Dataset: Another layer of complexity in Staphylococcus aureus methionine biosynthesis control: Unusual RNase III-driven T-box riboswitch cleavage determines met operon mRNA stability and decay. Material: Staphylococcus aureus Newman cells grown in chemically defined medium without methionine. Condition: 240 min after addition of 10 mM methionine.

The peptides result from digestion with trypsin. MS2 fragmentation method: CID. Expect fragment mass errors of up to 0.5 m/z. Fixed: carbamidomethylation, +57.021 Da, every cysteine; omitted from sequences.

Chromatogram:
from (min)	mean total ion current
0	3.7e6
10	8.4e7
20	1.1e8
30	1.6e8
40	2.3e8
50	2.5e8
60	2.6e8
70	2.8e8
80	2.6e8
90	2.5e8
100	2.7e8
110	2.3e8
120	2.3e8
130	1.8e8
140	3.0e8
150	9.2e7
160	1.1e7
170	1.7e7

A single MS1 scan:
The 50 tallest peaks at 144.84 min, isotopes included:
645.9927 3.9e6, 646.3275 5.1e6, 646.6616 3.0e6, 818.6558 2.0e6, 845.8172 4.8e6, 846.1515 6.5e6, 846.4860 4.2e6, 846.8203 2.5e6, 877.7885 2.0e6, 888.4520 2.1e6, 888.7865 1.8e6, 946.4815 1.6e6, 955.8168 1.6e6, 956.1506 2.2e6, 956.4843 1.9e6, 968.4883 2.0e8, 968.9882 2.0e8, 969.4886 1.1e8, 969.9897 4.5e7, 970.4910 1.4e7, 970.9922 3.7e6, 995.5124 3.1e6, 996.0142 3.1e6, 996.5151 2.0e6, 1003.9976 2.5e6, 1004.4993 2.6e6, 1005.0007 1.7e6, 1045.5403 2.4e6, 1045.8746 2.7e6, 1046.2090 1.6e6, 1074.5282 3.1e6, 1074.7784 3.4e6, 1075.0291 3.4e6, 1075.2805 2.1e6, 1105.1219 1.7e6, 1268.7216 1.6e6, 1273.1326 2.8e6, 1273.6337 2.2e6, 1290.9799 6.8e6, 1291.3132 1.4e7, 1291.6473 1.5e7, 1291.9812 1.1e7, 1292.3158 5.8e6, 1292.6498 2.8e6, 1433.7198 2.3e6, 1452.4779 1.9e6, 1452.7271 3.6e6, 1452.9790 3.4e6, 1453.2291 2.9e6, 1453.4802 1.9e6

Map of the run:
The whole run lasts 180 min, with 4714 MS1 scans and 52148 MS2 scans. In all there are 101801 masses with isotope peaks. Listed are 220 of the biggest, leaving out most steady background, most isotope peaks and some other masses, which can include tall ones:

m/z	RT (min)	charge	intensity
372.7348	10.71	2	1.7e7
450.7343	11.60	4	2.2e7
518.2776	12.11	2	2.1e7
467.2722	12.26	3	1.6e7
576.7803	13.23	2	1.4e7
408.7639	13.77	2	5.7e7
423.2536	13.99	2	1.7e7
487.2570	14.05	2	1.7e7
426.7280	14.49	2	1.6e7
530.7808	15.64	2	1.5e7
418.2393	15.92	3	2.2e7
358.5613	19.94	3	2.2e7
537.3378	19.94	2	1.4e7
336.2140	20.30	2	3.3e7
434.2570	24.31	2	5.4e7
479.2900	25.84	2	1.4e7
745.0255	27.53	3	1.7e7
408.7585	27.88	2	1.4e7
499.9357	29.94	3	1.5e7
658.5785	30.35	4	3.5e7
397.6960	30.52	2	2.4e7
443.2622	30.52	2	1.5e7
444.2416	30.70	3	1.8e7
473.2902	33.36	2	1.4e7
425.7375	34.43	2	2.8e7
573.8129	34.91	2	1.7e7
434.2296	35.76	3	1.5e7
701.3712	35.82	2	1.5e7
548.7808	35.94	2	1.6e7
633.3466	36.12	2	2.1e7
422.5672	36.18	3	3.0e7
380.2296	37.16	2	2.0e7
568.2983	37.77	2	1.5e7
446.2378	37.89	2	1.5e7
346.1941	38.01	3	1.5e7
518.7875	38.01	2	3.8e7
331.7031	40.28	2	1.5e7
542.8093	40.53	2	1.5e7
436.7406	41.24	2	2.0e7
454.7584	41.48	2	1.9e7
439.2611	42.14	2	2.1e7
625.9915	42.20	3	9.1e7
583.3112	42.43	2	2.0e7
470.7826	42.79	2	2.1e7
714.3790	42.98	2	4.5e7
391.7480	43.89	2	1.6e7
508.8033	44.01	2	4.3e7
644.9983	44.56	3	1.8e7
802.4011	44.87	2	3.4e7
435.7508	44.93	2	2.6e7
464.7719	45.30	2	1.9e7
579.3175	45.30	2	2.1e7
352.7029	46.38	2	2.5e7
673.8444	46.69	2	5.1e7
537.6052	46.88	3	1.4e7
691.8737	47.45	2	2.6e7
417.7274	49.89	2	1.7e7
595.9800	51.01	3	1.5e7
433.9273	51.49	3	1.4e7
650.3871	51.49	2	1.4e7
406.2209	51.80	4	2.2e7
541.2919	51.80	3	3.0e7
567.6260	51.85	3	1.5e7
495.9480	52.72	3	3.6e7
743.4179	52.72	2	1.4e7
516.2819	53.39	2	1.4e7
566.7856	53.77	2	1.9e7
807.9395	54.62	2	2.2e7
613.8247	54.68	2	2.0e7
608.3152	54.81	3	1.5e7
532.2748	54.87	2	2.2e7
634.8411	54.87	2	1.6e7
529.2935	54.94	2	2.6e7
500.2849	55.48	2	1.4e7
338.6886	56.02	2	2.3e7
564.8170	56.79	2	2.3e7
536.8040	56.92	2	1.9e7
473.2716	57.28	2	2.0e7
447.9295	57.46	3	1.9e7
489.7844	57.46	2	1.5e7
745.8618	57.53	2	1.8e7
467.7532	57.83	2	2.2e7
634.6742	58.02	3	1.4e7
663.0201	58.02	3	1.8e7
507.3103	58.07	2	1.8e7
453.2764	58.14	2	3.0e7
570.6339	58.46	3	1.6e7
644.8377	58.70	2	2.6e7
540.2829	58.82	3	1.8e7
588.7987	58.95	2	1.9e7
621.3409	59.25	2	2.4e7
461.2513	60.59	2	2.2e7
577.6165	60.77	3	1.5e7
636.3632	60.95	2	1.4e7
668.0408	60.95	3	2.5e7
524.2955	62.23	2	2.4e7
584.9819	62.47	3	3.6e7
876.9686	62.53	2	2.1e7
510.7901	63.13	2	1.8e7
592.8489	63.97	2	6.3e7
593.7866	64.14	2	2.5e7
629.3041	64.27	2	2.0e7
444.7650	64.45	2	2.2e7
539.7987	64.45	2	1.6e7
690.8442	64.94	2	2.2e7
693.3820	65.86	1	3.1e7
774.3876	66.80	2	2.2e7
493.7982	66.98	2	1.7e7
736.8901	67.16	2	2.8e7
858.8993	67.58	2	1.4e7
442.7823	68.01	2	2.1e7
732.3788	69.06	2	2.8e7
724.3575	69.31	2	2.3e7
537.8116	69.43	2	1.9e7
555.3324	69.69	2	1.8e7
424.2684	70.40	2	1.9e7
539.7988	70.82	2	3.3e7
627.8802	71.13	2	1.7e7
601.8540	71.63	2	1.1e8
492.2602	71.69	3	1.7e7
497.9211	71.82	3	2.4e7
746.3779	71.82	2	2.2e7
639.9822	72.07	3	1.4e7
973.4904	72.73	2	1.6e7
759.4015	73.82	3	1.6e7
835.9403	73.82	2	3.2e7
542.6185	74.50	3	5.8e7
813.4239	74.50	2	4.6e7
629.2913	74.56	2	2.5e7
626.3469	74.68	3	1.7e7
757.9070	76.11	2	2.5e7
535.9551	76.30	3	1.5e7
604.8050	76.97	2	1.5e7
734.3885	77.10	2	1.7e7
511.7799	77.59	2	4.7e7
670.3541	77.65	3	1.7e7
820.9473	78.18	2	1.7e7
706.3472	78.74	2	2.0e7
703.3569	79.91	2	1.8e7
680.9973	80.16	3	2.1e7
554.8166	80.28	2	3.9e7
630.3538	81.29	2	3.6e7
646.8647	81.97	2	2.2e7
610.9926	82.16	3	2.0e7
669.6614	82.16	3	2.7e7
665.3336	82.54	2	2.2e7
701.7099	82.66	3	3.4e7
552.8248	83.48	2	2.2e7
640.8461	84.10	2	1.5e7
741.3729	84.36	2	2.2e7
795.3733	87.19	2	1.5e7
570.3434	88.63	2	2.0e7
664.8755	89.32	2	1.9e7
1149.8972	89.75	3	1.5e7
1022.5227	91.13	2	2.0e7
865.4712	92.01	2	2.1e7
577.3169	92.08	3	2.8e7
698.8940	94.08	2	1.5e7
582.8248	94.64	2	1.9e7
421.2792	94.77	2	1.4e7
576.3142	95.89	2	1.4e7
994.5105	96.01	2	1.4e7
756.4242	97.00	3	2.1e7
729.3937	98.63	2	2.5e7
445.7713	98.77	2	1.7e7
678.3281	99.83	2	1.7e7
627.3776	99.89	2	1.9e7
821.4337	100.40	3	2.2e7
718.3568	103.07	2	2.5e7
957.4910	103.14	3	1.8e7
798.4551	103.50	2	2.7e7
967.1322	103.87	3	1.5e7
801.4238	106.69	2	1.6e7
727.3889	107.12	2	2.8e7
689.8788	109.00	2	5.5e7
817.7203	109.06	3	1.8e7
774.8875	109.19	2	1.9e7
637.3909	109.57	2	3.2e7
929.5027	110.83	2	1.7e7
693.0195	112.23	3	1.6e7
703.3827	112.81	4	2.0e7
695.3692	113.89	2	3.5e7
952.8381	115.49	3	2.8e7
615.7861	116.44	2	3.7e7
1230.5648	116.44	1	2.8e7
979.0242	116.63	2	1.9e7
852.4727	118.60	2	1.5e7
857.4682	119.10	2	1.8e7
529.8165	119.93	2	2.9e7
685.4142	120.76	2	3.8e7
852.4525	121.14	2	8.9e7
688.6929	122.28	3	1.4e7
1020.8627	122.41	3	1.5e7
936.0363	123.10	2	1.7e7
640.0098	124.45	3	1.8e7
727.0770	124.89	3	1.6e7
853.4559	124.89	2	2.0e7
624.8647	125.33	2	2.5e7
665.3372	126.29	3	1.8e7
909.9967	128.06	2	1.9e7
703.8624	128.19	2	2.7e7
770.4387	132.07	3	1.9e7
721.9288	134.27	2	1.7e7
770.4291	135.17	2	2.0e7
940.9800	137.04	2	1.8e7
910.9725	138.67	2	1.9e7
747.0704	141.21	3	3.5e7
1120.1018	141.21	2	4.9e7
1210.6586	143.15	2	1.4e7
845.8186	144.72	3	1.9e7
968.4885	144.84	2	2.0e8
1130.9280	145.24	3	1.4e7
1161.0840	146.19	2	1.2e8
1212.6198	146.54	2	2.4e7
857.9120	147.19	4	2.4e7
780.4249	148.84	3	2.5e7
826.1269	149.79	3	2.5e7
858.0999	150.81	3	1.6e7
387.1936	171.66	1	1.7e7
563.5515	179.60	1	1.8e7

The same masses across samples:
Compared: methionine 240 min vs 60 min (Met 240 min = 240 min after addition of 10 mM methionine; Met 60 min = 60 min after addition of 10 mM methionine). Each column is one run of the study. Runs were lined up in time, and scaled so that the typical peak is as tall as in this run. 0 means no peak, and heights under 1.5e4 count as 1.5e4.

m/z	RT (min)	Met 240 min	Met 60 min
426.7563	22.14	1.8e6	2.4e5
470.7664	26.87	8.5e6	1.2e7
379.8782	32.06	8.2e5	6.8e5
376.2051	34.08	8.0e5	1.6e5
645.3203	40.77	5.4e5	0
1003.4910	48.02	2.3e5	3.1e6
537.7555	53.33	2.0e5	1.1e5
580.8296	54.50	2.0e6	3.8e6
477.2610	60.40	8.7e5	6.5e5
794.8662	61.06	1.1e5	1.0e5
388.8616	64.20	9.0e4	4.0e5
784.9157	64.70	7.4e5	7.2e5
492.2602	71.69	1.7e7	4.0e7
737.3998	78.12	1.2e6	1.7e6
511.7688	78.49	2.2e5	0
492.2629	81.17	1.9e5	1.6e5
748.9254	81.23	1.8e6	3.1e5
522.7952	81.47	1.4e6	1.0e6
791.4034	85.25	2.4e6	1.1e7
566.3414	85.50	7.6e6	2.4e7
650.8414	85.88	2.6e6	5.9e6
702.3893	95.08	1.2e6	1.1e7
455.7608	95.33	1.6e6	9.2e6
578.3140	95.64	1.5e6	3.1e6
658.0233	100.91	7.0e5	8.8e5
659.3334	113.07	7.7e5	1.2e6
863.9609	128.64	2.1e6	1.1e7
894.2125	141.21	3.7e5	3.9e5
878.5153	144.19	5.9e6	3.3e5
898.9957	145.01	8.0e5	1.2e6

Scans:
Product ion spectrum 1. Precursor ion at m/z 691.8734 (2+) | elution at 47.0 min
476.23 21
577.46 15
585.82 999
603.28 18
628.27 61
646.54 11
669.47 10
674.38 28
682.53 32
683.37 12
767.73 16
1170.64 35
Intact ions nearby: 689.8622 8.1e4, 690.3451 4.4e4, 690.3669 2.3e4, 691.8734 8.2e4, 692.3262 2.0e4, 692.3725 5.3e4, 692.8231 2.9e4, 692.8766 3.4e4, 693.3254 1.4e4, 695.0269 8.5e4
Best candidate: LVPGEGNITVNNR (confidence 60%) or another sequence or form (confidence 40%)
Interpreted peaks:
m/z 603.28: y(5)
m/z 1170.64: y(11)
m/z 585.82: y(11)++

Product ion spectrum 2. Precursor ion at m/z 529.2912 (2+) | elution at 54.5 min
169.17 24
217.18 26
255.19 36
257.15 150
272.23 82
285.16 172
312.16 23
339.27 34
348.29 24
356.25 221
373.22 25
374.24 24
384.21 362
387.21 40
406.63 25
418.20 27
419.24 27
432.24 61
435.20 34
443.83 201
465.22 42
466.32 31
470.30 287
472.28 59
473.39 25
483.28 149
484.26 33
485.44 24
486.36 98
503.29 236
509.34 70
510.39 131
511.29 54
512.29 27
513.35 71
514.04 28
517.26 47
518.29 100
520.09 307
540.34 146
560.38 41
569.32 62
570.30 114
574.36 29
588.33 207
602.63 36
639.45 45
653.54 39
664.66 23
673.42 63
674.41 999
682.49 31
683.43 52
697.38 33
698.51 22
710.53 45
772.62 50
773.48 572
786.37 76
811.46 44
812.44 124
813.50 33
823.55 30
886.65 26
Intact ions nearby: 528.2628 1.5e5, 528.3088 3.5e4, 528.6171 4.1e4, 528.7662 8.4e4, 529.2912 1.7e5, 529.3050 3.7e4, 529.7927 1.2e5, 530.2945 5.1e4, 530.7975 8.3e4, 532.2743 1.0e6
Best candidate: GGGIVFGPTPR (confidence 99%)
Interpreted peaks:
m/z 272.23: y(2)
m/z 373.22: y(3)
m/z 470.30: y(4)
m/z 674.41: y(6)
m/z 773.48: y(7)
m/z 443.83: y(8)++
m/z 285.16: b(4)
m/z 384.21: b(5)
m/z 588.33: b(7)
m/z 786.37: b(9)
m/z 509.34: y(5)-H2O
m/z 513.35: b(6)-H2O
m/z 570.30: b(7)-H2O
m/z 257.15: a(4)
m/z 503.29: a(6)
m/z 560.38: a(7)
m/z 356.25: y(3)-NH3 or a(5)
m/z 520.09: parent-H2O++

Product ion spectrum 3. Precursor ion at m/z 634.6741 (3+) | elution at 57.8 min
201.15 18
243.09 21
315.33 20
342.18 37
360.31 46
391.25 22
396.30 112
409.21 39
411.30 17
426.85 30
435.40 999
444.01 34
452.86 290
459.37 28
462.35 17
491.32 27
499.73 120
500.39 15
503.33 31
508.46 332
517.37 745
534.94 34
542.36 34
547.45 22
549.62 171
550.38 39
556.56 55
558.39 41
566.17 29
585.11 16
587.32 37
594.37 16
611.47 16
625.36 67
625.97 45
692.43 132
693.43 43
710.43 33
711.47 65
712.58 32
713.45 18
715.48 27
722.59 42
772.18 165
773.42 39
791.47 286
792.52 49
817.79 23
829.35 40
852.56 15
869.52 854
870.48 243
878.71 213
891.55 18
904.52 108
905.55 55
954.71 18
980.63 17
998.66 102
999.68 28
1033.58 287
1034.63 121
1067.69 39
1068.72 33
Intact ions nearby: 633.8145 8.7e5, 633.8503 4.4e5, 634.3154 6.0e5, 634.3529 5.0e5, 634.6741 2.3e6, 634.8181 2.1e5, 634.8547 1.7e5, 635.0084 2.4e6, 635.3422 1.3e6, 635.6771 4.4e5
Best candidate: HIGTPGEVLEPGQQVNVK (confidence 99%)
Interpreted peaks:
m/z 360.31: y(3)
m/z 459.37: y(4)
m/z 587.32: y(5)
m/z 715.48: y(6)
m/z 869.52: y(8)
m/z 435.40: y(8)++
m/z 998.66: y(9)
m/z 499.73: y(9)++
m/z 556.56: y(10)++
m/z 409.21: b(4)
m/z 692.43: b(7)
m/z 791.47: b(8)
m/z 396.30: b(8)++
m/z 904.52: b(9)
m/z 452.86: b(9)++
m/z 1033.58: b(10)
m/z 517.37: b(10)++
m/z 722.59: b(14)++
m/z 772.18: b(15)++
m/z 878.71: b(17)++
m/z 391.25: b(4)-H2O
m/z 508.46: b(10)-H2O++
m/z 693.43: b(7) M+1
m/z 792.52: b(8) M+1
m/z 870.48: y(8) M+1
m/z 905.55: b(9) M+1
m/z 999.68: y(9) M+1
m/z 1034.63: b(10) M+1

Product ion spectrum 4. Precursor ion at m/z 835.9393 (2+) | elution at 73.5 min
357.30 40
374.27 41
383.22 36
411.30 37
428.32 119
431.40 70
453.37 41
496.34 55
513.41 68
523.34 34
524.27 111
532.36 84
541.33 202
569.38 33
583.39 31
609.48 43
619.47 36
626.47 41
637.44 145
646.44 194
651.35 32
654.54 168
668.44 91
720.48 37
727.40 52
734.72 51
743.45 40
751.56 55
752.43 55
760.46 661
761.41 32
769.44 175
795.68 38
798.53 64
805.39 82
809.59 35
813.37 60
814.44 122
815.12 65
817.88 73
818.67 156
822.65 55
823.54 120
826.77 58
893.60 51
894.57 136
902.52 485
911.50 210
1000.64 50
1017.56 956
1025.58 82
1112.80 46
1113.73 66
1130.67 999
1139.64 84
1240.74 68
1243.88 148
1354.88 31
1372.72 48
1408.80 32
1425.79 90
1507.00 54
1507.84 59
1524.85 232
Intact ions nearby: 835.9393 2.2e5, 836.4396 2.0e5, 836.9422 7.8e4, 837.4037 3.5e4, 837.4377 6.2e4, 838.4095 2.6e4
Best candidate: LANEILDAANNTGGAVK (confidence 99%)
Interpreted peaks:
m/z 374.27: y(4)
m/z 431.40: y(5)
m/z 532.36: y(6)
m/z 646.44: y(7)
m/z 760.46: y(8)
m/z 902.52: y(10)
m/z 1017.56: y(11)
m/z 1130.67: y(12)
m/z 1243.88: y(13)
m/z 1372.72: y(14)
m/z 428.32: b(4)
m/z 541.33: b(5)
m/z 654.54: b(6)
m/z 769.44: b(7)
m/z 911.50: b(9)
m/z 1025.58: b(10)
m/z 1139.64: b(11)
m/z 1240.74: b(12)
m/z 1425.79: b(15)
m/z 1524.85: b(16)
m/z 357.30: y(4)-NH3
m/z 743.45: y(8)-NH3
m/z 814.44: y(9)-NH3
m/z 411.30: b(4)-NH3
m/z 523.34: b(5)-H2O
m/z 524.27: b(5)-NH3
m/z 637.44: b(6)-NH3
m/z 751.56: b(7)-H2O
m/z 823.54: b(8)-NH3
m/z 893.60: b(9)-H2O
m/z 894.57: b(9)-NH3
m/z 1408.80: b(15)-NH3
m/z 1507.84: b(16)-NH3
m/z 513.41: a(5)
m/z 626.47: a(6)
m/z 761.41: y(8) M+1

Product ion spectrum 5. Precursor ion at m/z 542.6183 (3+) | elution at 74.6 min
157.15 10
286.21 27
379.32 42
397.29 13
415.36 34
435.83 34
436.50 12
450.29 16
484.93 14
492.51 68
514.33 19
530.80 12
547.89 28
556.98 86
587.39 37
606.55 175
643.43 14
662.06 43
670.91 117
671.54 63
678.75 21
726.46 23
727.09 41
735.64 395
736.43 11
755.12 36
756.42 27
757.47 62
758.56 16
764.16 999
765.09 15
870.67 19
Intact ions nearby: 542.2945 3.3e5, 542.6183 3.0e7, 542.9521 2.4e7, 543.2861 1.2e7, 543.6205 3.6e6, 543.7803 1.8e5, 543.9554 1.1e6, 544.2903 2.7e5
Best candidate: VGEEVEIIGLHDTSK (confidence 99%)
Interpreted peaks:
m/z 450.29: y(4)
m/z 587.39: y(5)
m/z 757.47: y(7)
m/z 492.51: y(9)++
m/z 556.98: y(10)++
m/z 606.55: y(11)++
m/z 670.91: y(12)++
m/z 735.64: y(13)++
m/z 764.16: y(14)++
m/z 157.15: b(2)
m/z 286.21: b(3)
m/z 415.36: b(4)
m/z 514.33: b(5)
m/z 756.42: b(7)
m/z 547.89: y(10)-H2O++
m/z 662.06: y(12)-H2O++
m/z 726.46: y(13)-H2O++
m/z 755.12: y(14)-H2O++
m/z 758.56: y(7) M+1

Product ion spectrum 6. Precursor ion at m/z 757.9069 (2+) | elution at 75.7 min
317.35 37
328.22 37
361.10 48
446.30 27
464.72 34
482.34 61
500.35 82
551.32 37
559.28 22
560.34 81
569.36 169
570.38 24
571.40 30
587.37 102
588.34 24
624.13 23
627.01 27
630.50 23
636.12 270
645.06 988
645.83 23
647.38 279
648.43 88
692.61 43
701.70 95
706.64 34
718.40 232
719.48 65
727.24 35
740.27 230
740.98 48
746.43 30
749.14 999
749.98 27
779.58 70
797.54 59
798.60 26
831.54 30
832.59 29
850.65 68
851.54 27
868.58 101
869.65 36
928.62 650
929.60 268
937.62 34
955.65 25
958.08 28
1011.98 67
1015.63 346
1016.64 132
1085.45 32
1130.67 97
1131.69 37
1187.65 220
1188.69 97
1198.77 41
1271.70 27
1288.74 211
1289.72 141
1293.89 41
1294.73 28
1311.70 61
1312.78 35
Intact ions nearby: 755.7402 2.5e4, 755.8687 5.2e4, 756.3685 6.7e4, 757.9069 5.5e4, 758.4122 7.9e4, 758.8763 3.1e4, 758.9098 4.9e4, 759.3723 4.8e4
Best candidate: LLTGDSPLASNELGK (confidence 99%)
Interpreted peaks:
m/z 317.35: y(3)
m/z 446.30: y(4)
m/z 560.34: y(5)
m/z 647.38: y(6)
m/z 718.40: y(7)
m/z 831.54: y(8)
m/z 928.62: y(9)
m/z 1015.63: y(10)
m/z 1130.67: y(11)
m/z 1187.65: y(12)
m/z 1288.74: y(13)
m/z 645.06: y(13)++
m/z 701.70: y(14)++
m/z 328.22: b(3)
m/z 500.35: b(5)
m/z 587.37: b(6)
m/z 797.54: b(8)
m/z 868.58: b(9)
m/z 955.65: b(10)
m/z 1198.77: b(12)
m/z 1311.70: b(13)
m/z 1271.70: y(13)-NH3
m/z 636.12: y(13)-H2O++
m/z 482.34: b(5)-H2O
m/z 569.36: b(6)-H2O
m/z 779.58: b(8)-H2O
m/z 850.65: b(9)-H2O
m/z 937.62: b(10)-H2O
m/z 559.28: a(6)
m/z 749.14: parent-H2O++
m/z 588.34: b(6) M+1
m/z 648.43: y(6) M+1
m/z 719.48: y(7) M+1
m/z 798.60: b(8) M+1
m/z 851.54: b(9)-H2O M+1
m/z 869.65: b(9) M+1
m/z 929.60: y(9) M+1
m/z 1016.64: y(10) M+1
m/z 1131.69: y(11) M+1
m/z 1188.69: y(12) M+1
m/z 1289.72: y(13) M+1
m/z 1312.78: b(13) M+1

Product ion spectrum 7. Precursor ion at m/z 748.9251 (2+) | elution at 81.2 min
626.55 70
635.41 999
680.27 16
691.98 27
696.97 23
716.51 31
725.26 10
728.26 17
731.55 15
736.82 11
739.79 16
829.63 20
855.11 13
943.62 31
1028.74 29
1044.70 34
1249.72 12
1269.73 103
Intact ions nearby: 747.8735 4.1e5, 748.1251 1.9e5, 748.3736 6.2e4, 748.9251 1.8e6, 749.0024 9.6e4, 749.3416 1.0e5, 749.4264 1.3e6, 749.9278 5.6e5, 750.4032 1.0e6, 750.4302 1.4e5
Best candidate: NLPQTNINQLLTK (confidence 99%)
Interpreted peaks:
m/z 716.51: y(6)
m/z 943.62: y(8)
m/z 1044.70: y(9)
m/z 1269.73: y(11)
m/z 635.41: y(11)++
m/z 691.98: y(12)++
m/z 1249.72: b(11)
m/z 626.55: y(11)-H2O++

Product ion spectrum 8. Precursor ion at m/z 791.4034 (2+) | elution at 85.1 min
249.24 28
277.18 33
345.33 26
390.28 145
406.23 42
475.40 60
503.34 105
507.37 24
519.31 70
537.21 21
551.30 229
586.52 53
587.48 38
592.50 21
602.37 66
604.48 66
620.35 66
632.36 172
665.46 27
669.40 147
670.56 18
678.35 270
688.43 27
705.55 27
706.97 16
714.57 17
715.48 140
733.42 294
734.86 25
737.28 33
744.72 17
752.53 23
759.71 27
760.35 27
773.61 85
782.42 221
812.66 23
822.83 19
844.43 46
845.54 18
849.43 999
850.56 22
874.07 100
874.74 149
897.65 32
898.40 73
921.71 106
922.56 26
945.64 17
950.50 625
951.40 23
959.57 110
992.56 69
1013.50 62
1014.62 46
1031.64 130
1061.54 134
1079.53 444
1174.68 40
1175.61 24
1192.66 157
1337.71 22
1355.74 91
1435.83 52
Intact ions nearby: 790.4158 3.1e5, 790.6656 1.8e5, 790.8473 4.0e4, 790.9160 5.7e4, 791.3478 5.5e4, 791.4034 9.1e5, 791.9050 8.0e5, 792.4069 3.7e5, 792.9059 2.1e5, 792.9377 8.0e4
Best candidate: LIYIETPSNPCFK (confidence 99%)
Interpreted peaks:
m/z 551.30: y(4)
m/z 665.46: y(5)
m/z 849.43: y(7)
m/z 950.50: y(8)
m/z 1079.53: y(9)
m/z 1192.66: y(10)
m/z 1355.74: y(11)
m/z 678.35: y(11)++
m/z 734.86: y(12)++
m/z 390.28: b(3)
m/z 503.34: b(4)
m/z 632.36: b(5)
m/z 733.42: b(6)
m/z 1031.64: b(9)
m/z 1435.83: b(12)
m/z 277.18: y(2)-NH3
m/z 1061.54: y(9)-H2O
m/z 1174.68: y(10)-H2O
m/z 1337.71: y(11)-H2O
m/z 669.40: y(11)-H2O++
m/z 715.48: b(6)-H2O
m/z 1013.50: b(9)-H2O
m/z 475.40: a(4)
m/z 604.48: a(5)
m/z 705.55: a(6)
m/z 782.42: parent-H2O++
m/z 850.56: y(7) M+1
m/z 951.40: y(8) M+1

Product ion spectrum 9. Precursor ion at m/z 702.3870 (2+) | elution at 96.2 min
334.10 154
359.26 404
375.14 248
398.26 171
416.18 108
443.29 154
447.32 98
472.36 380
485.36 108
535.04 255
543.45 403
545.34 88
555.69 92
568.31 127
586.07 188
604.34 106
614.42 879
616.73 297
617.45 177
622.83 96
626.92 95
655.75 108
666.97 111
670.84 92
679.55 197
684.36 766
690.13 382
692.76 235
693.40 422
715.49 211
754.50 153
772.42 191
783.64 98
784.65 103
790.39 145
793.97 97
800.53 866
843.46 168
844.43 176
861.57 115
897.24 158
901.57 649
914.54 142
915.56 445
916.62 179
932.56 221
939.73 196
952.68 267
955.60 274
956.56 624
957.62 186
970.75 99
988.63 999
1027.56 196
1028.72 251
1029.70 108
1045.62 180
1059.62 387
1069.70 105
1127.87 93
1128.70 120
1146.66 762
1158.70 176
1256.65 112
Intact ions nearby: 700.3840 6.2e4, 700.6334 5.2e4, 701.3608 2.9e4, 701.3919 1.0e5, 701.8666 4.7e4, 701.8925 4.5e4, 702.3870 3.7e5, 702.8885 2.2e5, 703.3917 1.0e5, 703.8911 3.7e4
Best candidate: TGVSASTWAAIIAR (confidence 99%)
Interpreted peaks:
m/z 359.26: y(3)
m/z 472.36: y(4)
m/z 543.45: y(5)
m/z 614.42: y(6)
m/z 800.53: y(7)
m/z 901.57: y(8)
m/z 988.63: y(9)
m/z 1059.62: y(10)
m/z 1146.66: y(11)
m/z 416.18: b(5)
m/z 604.34: b(7)
m/z 790.39: b(8)
m/z 861.57: b(9)
m/z 932.56: b(10)
m/z 1045.62: b(11)
m/z 1158.70: b(12)
m/z 398.26: b(5)-H2O
m/z 485.36: b(6)-H2O
m/z 772.42: b(8)-H2O
m/z 843.46: b(9)-H2O
m/z 914.54: b(10)-H2O
m/z 1027.56: b(11)-H2O
m/z 693.40: parent-H2O++

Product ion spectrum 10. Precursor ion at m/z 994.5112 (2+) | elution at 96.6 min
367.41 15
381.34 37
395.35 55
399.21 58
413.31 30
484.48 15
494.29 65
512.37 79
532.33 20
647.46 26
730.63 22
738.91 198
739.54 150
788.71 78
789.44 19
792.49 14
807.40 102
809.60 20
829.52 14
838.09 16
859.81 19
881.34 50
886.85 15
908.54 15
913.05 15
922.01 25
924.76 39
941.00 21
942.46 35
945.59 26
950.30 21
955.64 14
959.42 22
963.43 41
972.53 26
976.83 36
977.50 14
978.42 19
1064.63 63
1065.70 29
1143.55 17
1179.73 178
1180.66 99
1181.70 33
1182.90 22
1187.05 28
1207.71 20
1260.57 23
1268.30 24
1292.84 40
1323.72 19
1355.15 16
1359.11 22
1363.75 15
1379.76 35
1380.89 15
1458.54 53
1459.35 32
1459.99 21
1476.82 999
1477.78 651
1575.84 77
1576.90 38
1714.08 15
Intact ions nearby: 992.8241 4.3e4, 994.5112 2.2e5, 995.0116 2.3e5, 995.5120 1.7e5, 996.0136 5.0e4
Best candidate: LISVVPSIDTGVCDQQTR (confidence 99%)
Interpreted peaks:
m/z 647.46: y(5)
m/z 807.40: y(6)
m/z 963.43: y(8)
m/z 1179.73: y(10)
m/z 1292.84: y(11)
m/z 1379.76: y(12)
m/z 1476.82: y(13)
m/z 738.91: y(13)++
m/z 1575.84: y(14)
m/z 788.71: y(14)++
m/z 413.31: b(4)
m/z 512.37: b(5)
m/z 924.76: b(9)
m/z 945.59: y(8)-H2O
m/z 395.35: b(4)-H2O
m/z 494.29: b(5)-H2O
m/z 1180.66: y(10) M+1
m/z 1380.89: y(12) M+1
m/z 1477.78: y(13) M+1
m/z 1576.90: y(14) M+1

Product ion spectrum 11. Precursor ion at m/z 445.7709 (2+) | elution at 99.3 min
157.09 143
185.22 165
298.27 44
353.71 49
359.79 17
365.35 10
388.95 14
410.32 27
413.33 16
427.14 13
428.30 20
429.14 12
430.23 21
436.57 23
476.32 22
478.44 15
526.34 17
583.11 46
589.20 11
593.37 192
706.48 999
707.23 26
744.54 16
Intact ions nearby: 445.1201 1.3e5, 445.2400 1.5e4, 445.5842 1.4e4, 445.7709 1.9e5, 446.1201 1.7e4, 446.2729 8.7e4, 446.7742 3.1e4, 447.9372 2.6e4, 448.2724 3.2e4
Best candidate: AIIDIFAK (confidence 99%)
Interpreted peaks:
m/z 593.37: y(5)
m/z 706.48: y(6)
m/z 353.71: y(6)++
m/z 410.32: y(7)++
m/z 185.22: b(2)
m/z 298.27: b(3)
m/z 413.33: b(4)
m/z 744.54: b(7)
m/z 157.09: a(2)

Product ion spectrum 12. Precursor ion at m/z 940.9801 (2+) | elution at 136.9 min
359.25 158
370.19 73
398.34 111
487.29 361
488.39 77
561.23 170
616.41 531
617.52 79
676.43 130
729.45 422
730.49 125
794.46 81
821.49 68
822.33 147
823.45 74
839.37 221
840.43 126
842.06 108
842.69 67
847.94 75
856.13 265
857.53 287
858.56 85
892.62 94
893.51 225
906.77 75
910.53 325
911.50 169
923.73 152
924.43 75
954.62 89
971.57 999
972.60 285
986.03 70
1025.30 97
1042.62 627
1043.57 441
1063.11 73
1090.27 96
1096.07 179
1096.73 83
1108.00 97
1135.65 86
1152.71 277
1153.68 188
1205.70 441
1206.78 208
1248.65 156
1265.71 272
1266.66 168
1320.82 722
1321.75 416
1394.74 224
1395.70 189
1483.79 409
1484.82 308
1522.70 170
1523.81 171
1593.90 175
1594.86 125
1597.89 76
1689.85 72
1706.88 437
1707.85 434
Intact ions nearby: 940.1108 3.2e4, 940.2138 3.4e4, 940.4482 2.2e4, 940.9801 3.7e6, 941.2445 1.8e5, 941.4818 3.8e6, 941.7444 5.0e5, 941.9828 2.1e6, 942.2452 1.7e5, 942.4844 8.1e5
Best candidate: AVNLYDYANQLEQALR (confidence 99%)
Interpreted peaks:
m/z 359.25: y(3)
m/z 487.29: y(4)
m/z 616.41: y(5)
m/z 729.45: y(6)
m/z 857.53: y(7)
m/z 971.57: y(8)
m/z 1042.62: y(9)
m/z 1205.70: y(10)
m/z 1320.82: y(11)
m/z 1483.79: y(12)
m/z 856.13: y(14)++
m/z 398.34: b(4)
m/z 561.23: b(5)
m/z 676.43: b(6)
m/z 839.37: b(7)
m/z 910.53: b(8)
m/z 1152.71: b(10)
m/z 1265.71: b(11)
m/z 1394.74: b(12)
m/z 1522.70: b(13)
m/z 1593.90: b(14)
m/z 1706.88: b(15)
m/z 954.62: y(8)-NH3
m/z 821.49: b(7)-H2O
m/z 822.33: b(7)-NH3
m/z 893.51: b(8)-NH3
m/z 1135.65: b(10)-NH3
m/z 1248.65: b(11)-NH3
m/z 1689.85: b(15)-NH3
m/z 370.19: a(4)
m/z 488.39: y(4) M+1
m/z 617.52: y(5) M+1
m/z 730.49: y(6) M+1
m/z 823.45: b(7)-NH3 M+1
m/z 840.43: b(7) M+1
m/z 858.56: y(7) M+1
m/z 911.50: b(8) M+1
m/z 972.60: y(8) M+1
m/z 1043.57: y(9) M+1
m/z 1153.68: b(10) M+1
m/z 1206.78: y(10) M+1
m/z 1266.66: b(11) M+1
m/z 1321.75: y(11) M+1
m/z 1395.70: b(12) M+1
m/z 1484.82: y(12) M+1
m/z 1523.81: b(13) M+1
m/z 1594.86: b(14) M+1
m/z 1707.85: b(15) M+1

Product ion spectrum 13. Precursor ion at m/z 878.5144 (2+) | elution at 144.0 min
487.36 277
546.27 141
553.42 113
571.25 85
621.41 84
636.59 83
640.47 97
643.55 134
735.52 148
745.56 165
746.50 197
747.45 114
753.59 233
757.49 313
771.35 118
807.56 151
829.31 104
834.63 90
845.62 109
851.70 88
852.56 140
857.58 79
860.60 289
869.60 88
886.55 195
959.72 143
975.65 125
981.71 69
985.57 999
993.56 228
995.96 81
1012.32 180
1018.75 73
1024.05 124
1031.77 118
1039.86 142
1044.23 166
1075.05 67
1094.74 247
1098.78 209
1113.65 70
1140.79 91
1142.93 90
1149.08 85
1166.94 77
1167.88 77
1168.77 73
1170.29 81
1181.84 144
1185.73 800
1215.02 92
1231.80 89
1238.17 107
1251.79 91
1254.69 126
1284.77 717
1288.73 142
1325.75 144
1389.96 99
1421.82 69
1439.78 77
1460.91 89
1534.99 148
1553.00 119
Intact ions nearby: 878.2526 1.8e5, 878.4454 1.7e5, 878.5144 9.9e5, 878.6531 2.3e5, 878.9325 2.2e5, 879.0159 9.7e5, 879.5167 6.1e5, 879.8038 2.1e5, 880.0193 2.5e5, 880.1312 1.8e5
Best candidate: LGTSIVSIVENGVGLLGK (confidence 99%)
Interpreted peaks:
m/z 487.36: y(5)
m/z 643.55: y(7)
m/z 757.49: y(8)
m/z 886.55: y(9)
m/z 985.57: y(10)
m/z 1098.78: y(11)
m/z 1185.73: y(12)
m/z 1284.77: y(13)
m/z 571.25: b(6)
m/z 771.35: b(8)
m/z 1113.65: b(11)
m/z 1439.78: b(15)
m/z 1553.00: b(16)
m/z 1167.88: y(12)-H2O
m/z 553.42: b(6)-H2O
m/z 640.47: b(7)-H2O
m/z 852.56: b(9)-H2O
m/z 981.71: b(10)-H2O
m/z 1251.79: b(13)-H2O
m/z 1421.82: b(15)-H2O
m/z 1534.99: b(16)-H2O
m/z 869.60: parent-H2O++

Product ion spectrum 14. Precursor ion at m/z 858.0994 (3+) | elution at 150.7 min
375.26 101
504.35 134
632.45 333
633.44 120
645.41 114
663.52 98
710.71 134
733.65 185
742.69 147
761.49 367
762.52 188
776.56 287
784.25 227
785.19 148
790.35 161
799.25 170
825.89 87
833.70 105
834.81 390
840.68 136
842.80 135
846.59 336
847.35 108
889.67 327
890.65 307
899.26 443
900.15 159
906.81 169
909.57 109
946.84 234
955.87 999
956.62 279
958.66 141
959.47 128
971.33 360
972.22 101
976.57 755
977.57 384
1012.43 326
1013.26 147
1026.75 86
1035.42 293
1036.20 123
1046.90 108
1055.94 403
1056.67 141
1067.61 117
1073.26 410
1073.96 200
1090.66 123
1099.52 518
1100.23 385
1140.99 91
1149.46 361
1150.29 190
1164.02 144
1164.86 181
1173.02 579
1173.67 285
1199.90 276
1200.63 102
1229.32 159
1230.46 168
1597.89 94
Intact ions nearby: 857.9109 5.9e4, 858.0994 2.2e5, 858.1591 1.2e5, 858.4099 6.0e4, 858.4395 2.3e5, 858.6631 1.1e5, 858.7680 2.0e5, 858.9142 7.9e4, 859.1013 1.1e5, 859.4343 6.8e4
Best candidate: IDFSSILETFKDSLSQEQEVTR (confidence 99%)
Interpreted peaks:
m/z 375.26: y(3)
m/z 504.35: y(4)
m/z 632.45: y(5)
m/z 761.49: y(6)
m/z 889.67: y(7)
m/z 976.57: y(8)
m/z 710.71: y(12)++
m/z 784.25: y(13)++
m/z 834.81: y(14)++
m/z 899.26: y(15)++
m/z 955.87: y(16)++
m/z 1012.43: y(17)++
m/z 1055.94: y(18)++
m/z 1173.02: y(20)++
m/z 1230.46: y(21)++
m/z 663.52: b(6)
m/z 776.56: b(7)
m/z 742.69: b(13)++
m/z 799.25: b(14)++
m/z 842.80: b(15)++
m/z 906.81: b(16)++
m/z 971.33: b(17)++
m/z 1035.42: b(18)++
m/z 1149.46: b(20)++
m/z 1199.90: b(21)++
m/z 645.41: b(6)-H2O
m/z 833.70: b(15)-H2O++
m/z 1099.52: b(19)++ or y(19)++
m/z 633.44: y(5) M+1
m/z 762.52: y(6) M+1
m/z 977.57: y(8) M+1

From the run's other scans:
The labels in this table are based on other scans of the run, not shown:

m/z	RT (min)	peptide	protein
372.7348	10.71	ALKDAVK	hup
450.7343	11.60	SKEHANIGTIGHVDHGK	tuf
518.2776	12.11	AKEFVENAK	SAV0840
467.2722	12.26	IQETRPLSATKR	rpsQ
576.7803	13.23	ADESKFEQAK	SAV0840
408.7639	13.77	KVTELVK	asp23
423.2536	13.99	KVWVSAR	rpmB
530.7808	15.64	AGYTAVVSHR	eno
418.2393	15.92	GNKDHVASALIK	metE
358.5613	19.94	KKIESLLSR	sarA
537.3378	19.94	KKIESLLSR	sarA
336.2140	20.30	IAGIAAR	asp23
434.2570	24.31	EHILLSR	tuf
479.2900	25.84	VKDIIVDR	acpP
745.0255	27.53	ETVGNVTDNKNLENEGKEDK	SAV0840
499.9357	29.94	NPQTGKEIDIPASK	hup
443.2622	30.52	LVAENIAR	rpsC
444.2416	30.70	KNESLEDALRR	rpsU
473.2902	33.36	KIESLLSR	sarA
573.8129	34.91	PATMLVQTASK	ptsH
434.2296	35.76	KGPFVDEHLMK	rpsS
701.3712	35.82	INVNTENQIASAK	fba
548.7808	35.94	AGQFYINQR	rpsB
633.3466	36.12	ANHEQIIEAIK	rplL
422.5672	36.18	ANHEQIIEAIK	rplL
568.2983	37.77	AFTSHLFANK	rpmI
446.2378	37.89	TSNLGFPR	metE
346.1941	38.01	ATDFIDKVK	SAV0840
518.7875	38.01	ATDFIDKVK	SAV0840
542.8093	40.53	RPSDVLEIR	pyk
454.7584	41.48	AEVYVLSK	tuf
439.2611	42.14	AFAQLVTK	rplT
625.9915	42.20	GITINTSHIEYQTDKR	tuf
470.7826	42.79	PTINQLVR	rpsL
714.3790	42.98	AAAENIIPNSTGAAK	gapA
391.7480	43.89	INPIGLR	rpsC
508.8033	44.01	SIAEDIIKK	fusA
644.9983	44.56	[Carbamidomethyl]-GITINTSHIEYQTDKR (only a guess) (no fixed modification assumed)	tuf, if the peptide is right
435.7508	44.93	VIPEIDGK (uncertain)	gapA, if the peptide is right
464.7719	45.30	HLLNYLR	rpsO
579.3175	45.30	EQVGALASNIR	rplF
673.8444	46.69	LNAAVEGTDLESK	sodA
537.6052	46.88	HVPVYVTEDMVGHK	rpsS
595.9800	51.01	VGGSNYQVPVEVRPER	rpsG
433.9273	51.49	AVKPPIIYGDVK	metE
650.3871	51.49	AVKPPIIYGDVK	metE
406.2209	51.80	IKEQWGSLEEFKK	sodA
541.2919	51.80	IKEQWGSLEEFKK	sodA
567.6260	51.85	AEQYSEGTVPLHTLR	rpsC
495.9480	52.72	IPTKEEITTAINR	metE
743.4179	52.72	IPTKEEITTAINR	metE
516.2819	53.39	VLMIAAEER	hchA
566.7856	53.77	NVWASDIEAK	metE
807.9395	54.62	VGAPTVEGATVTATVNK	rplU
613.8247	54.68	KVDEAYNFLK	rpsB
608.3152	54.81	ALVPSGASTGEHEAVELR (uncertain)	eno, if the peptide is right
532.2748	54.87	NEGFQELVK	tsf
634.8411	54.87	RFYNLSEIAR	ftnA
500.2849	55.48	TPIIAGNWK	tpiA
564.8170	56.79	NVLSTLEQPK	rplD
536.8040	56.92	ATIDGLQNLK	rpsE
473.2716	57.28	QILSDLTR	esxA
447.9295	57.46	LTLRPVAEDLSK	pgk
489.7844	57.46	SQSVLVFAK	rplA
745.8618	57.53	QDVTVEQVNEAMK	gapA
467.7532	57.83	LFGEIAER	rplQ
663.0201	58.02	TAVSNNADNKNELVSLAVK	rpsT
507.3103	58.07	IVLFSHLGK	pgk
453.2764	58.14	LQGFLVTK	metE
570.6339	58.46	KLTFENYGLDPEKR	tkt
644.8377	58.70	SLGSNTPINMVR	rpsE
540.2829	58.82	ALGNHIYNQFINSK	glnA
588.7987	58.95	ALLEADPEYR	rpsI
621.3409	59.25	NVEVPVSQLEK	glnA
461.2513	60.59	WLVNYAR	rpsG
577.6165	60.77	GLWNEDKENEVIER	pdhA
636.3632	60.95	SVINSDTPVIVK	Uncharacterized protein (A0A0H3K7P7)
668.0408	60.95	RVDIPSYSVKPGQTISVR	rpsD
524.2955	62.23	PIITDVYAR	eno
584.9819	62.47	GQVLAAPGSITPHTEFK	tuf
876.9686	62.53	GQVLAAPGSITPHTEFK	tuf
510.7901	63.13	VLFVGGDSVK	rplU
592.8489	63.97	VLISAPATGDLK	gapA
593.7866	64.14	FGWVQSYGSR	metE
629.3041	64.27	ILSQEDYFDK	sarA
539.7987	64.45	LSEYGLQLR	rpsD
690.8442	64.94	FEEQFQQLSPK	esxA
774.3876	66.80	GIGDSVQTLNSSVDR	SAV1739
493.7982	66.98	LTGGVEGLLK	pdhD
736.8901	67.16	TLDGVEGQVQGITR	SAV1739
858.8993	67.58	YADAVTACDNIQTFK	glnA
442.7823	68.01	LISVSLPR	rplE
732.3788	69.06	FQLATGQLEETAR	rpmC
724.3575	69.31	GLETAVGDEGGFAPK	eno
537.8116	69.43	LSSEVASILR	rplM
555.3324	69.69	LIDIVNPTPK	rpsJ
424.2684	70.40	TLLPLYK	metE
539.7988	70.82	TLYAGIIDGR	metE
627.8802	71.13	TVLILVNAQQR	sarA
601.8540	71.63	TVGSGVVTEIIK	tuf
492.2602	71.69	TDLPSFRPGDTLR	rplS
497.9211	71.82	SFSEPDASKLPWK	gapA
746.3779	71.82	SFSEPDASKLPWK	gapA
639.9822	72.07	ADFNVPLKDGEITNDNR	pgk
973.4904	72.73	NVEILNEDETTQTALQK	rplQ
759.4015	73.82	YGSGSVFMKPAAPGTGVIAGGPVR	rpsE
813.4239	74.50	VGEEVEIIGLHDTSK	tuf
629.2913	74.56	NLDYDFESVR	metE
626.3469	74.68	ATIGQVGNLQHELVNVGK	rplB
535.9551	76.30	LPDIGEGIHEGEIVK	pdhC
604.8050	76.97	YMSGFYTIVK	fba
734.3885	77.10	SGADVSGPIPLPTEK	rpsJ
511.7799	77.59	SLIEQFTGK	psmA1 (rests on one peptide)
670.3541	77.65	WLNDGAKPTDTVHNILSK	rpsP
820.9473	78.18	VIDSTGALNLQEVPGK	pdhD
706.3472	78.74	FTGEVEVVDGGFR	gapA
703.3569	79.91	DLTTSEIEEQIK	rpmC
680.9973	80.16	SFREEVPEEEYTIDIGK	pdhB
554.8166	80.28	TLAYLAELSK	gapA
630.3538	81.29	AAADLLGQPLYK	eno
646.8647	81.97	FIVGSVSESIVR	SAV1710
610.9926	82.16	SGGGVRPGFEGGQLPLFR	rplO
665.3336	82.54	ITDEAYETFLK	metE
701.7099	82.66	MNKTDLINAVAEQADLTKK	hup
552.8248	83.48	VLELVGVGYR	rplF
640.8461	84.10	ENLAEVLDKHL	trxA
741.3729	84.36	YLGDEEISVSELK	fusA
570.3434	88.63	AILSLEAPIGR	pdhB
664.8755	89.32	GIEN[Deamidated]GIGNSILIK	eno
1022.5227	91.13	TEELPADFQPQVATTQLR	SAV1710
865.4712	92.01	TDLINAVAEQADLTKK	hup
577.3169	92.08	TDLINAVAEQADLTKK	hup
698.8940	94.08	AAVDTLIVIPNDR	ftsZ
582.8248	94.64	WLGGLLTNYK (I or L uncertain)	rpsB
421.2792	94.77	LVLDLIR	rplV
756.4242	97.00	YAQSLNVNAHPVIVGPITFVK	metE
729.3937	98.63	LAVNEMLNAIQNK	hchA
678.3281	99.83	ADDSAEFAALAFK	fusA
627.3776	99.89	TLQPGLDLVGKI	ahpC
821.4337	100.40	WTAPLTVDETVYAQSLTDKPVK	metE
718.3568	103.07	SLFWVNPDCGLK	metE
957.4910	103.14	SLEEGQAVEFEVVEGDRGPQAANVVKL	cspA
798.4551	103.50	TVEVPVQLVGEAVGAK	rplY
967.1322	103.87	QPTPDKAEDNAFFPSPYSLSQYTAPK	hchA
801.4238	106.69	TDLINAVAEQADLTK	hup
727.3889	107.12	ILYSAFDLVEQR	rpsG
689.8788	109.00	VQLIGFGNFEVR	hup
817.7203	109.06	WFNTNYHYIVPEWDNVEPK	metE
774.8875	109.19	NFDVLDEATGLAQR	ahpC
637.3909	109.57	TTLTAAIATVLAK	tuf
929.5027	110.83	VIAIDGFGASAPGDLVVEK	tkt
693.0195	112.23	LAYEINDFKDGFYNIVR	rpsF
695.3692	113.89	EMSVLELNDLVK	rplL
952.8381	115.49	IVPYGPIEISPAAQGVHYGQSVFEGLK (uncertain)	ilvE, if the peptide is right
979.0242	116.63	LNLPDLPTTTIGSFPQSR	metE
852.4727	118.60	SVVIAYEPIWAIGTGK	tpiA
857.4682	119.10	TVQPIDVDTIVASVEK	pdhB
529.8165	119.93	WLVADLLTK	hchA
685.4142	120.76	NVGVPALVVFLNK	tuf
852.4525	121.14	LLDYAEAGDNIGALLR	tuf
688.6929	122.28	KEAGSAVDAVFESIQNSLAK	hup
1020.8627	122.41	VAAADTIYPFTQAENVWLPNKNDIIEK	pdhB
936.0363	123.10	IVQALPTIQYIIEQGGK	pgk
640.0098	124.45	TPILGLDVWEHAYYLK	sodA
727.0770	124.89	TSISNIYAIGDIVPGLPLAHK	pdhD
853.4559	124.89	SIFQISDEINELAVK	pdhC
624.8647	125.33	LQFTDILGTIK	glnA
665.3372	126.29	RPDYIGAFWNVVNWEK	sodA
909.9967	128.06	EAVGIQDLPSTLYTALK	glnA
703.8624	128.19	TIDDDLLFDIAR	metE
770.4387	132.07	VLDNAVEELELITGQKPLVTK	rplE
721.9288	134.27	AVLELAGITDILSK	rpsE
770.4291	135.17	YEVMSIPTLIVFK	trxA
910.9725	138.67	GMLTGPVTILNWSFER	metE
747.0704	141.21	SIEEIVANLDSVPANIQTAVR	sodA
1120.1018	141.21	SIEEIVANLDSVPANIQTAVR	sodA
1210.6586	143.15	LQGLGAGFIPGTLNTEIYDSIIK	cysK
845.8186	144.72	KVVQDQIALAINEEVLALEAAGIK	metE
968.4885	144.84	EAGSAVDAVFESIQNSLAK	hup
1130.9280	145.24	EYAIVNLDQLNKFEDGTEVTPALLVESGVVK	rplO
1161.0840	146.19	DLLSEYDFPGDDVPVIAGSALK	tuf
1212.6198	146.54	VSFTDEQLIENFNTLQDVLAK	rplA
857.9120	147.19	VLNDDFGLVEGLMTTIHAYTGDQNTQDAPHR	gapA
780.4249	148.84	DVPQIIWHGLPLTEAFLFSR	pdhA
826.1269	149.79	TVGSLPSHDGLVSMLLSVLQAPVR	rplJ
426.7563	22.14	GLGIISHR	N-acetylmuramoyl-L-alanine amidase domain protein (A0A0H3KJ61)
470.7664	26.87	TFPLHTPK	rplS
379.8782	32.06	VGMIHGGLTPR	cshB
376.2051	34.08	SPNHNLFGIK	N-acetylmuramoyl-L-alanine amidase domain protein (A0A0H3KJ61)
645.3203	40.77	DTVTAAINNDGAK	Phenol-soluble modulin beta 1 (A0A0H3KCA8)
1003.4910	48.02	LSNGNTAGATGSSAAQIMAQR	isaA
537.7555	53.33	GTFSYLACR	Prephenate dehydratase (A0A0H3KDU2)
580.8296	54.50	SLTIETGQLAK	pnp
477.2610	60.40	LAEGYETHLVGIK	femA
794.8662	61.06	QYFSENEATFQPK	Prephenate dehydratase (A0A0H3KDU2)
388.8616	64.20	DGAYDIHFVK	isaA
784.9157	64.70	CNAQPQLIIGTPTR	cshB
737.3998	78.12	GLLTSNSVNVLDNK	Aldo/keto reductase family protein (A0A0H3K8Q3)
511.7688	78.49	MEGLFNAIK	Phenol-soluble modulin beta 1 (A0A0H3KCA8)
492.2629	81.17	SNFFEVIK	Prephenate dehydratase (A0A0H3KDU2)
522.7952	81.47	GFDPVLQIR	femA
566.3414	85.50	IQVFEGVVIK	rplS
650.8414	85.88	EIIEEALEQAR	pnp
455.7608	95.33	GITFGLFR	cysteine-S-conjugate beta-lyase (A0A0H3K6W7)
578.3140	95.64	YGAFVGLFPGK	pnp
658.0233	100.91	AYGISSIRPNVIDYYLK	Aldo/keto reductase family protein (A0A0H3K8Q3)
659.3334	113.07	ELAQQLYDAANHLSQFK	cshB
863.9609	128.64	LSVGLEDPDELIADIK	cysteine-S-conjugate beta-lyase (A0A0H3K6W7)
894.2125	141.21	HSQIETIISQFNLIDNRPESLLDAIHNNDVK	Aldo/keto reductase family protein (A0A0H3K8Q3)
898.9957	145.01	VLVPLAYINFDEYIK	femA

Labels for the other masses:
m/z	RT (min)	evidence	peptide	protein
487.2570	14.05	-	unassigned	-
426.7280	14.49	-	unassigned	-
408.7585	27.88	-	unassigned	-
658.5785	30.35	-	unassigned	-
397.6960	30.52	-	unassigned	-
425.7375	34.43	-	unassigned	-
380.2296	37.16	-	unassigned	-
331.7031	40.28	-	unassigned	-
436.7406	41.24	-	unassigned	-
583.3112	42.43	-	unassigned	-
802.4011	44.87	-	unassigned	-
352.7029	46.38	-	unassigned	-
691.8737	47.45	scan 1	LVPGEGNITVNNR (uncertain)	rpsI, if the peptide is right
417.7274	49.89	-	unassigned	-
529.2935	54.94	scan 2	GGGIVFGPTPR	rplD
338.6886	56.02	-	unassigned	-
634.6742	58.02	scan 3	HIGTPGEVLEPGQQVNVK	rpsA
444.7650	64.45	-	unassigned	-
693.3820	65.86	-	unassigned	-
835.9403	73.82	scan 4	LANEILDAANNTGGAVK	rpsG
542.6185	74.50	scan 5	VGEEVEIIGLHDTSK	tuf
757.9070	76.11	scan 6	LLTGDSPLASNELGK	hchA
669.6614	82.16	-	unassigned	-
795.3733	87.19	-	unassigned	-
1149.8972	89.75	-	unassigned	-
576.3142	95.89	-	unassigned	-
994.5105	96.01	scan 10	LISVVPSIDTGVCDQQTR	tpx
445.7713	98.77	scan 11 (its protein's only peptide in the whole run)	AIIDIFAK	psmA4 (rests on one peptide)
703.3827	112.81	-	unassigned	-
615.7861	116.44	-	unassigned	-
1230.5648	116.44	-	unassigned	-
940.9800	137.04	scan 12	AVNLYDYANQLEQALR	NWMN_1737
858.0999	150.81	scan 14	IDFSSILETFKDSLSQEQEVTR	ftnA
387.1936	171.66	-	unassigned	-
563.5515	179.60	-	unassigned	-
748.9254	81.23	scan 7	NLPQTNINQLLTK	N-acetylmuramoyl-L-alanine amidase domain protein (A0A0H3KJ61)
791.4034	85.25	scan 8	LIYIETPSNPCFK	cysteine-S-conjugate beta-lyase (A0A0H3K6W7)
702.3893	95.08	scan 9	TGVSASTWAAIIAR	isaA
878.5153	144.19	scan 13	LGTSIVSIVENGVGLLGK	Phenol-soluble modulin beta 1 (A0A0H3KCA8)

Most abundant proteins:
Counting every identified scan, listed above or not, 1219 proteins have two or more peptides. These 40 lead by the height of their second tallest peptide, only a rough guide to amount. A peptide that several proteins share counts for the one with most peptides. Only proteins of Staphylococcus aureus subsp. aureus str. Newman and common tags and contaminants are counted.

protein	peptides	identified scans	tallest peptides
Elongation factor Tu (tuf, A6QEK0)	70	394	1.2e8 1.1e8 9.1e7
DNA-binding protein HU (hup, Q99U17)	24	184	2.0e8 5.5e7 3.4e7
Alkaline shock protein 23 (asp23, P0A0P8)	15	137	5.7e7 5.5e7 4.6e7
Superoxide dismutase [Mn/Fe] 1 (sodA, P0A0J1)	30	162	5.1e7 4.9e7 3.0e7
Glyceraldehyde-3-phosphate dehydrogenase (gapA, P0A038)	37	293	6.3e7 4.5e7 3.9e7
5-methyltetrahydropteroyltriglutamate--homocysteine methyltransferase (metE, A6QE38)	76	304	3.6e7 3.3e7 3.3e7
Large ribosomal subunit protein bL12 (rplL, A6QEJ2)	21	81	3.5e7 3.0e7 6.7e6
Small ribosomal subunit protein uS7 (rpsG, A6QEJ8)	14	70	3.2e7 2.8e7 2.2e7
Protein/nucleic acid deglycase HchA (hchA, A6QEK3)	25	86	2.9e7 2.5e7 2.5e7
Enolase (eno, A6QF85)	35	246	3.6e7 2.4e7 2.3e7
Glutamine synthetase (glnA, P0A040)	52	165	2.5e7 2.4e7 2.3e7
Large ribosomal subunit protein uL4 (rplD, A6QJ91)	16	117	2.6e7 2.3e7 4.5e6
Elongation factor G (fusA, P68790)	56	316	4.3e7 2.2e7 1.7e7
UPF0478 protein SAV1739 (SAV1739, Q99TC5)	20	57	2.8e7 2.2e7 9.6e6
UPF0337 protein SAV0840 (SAV0840, Q99VG5)	22	66	3.8e7 2.1e7 1.7e7
Large ribosomal subunit protein uL6 (rplF, A6QJ77)	16	64	2.2e7 2.1e7 1.2e7
Dihydrolipoyllysine-residue acetyltransferase component of pyruvate dehydrogenase complex (pdhC, Q59821)	30	89	2.5e7 2.0e7 1.5e7
Pyruvate dehydrogenase E1 component subunit beta (pdhB, P0A0A3)	25	84	2.1e7 2.0e7 1.8e7
Putative universal stress protein SAV1710 (SAV1710, Q99TF3)	15	58	2.2e7 2.0e7 1.3e7
Transcriptional regulator SarA (sarA, A6QES8)	15	56	2.2e7 2.0e7 1.7e7
Type VII secretion system extracellular protein A (esxA, P0C046)	12	44	2.2e7 2.0e7 8.1e6
Small ribosomal subunit protein uS2 (rpsB, A6QGF6)	29	95	2.0e7 1.9e7 1.6e7
Small ribosomal subunit protein uS5 (rpsE, P66578)	24	71	2.6e7 1.9e7 1.7e7
Large ribosomal subunit protein uL5 (rplE, A6QJ80)	26	70	2.1e7 1.9e7 9.6e6
Alkyl hydroperoxide reductase C (ahpC, P0A0B5)	19	68	1.9e7 1.9e7 1.3e7
Small ribosomal subunit protein uS9 (rpsI, A6QJ59)	10	37	2.6e7 1.9e7 1.3e7
Phosphoglycerate kinase (pgk, A6QF82)	38	108	1.9e7 1.8e7 1.7e7
Large ribosomal subunit protein bL21 (rplU, A6QHI9)	15	40	2.2e7 1.8e7 9.1e6
Large ribosomal subunit protein uL29 (rpmC, P66172)	7	18	2.8e7 1.8e7 9.7e6
Dihydrolipoyl dehydrogenase (pdhD, P0A0E8)	37	153	1.7e7 1.7e7 1.6e7
Small ribosomal subunit protein uS10 (rpsJ, A6QJ93)	8	17	1.8e7 1.7e7 6.7e6
Transketolase (tkt, P66962)	55	203	1.7e7 1.6e7 1.3e7
Small ribosomal subunit protein uS4 (rpsD, A6QHQ3)	21	95	2.5e7 1.6e7 1.3e7
Bacterial non-heme ferritin (ftnA, Q99SZ3)	13	35	2.2e7 1.6e7 1.2e7
Large ribosomal subunit protein bL17 (rplQ, A6QJ65)	6	29	2.2e7 1.6e7 8.3e6
Fructose-bisphosphate aldolase (fba, P67477)	29	130	1.5e7 1.5e7 8.8e6
Pyruvate dehydrogenase E1 component subunit alpha (pdhA, P60089)	28	112	2.5e7 1.5e7 1.4e7
Thioredoxin (trxA, P0A0K6)	14	80	2.0e7 1.5e7 1.2e7
Small ribosomal subunit protein uS3 (rpsC, A6QJ86)	25	67	1.6e7 1.5e7 1.5e7
Large ribosomal subunit protein uL1 (rplA, A6QEJ0)	20	61	2.4e7 1.5e7 1.0e7

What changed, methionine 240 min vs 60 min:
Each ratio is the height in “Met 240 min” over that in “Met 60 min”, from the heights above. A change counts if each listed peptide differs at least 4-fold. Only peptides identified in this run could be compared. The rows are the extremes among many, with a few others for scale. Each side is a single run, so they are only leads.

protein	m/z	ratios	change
Phenol-soluble modulin beta 1 (NWMN_1084, A0A0H3KCA8)	878.5153, 645.3203, 511.7688	18, over 36, over 15	more in Met 240 min
N-acetylmuramoyl-L-alanine amidase domain protein (NWMN_2543, A0A0H3KJ61)	748.9254, 426.7563, 376.2051	5.8, 7.5, 5	more in Met 240 min
Aminoacyltransferase FemA (femA, P0A0A5)	522.7952, 477.2610, 898.9957	1.4, 1.3, 0.667	not clearly different
Prephenate dehydratase (NWMN_1853, A0A0H3KDU2)	537.7555, 492.2629, 794.8662	1.8, 1.2, 1.1	not clearly different
DEAD-box ATP-dependent RNA helicase CshB (cshB, A0A0H3KGR0)	379.8782, 659.3334, 784.9157	1.2, 0.64, 1	not clearly different
Aldo/keto reductase family protein (NWMN_1408, A0A0H3K8Q3)	737.3998, 658.0233, 894.2125	0.71, 0.8, 0.95	not clearly different
Polyribonucleotide nucleotidyltransferase (pnp, A6QGH3)	650.8414, 580.8296, 578.3140	0.44, 0.53, 0.48	not clearly different
Large ribosomal subunit protein bL19 (rplS, A6QGE1)	492.2602, 470.7664, 566.3414	0.42, 0.71, 0.32	not clearly different
cysteine-S-conjugate beta-lyase (NWMN_0350, A0A0H3K6W7)	791.4034, 863.9609, 455.7608	0.22, 0.19, 0.17	less in Met 240 min
Probable transglycosylase IsaA (isaA, A6QK59)	702.3893, 1003.4910, 388.8616	0.11, 0.074, 0.23	less in Met 240 min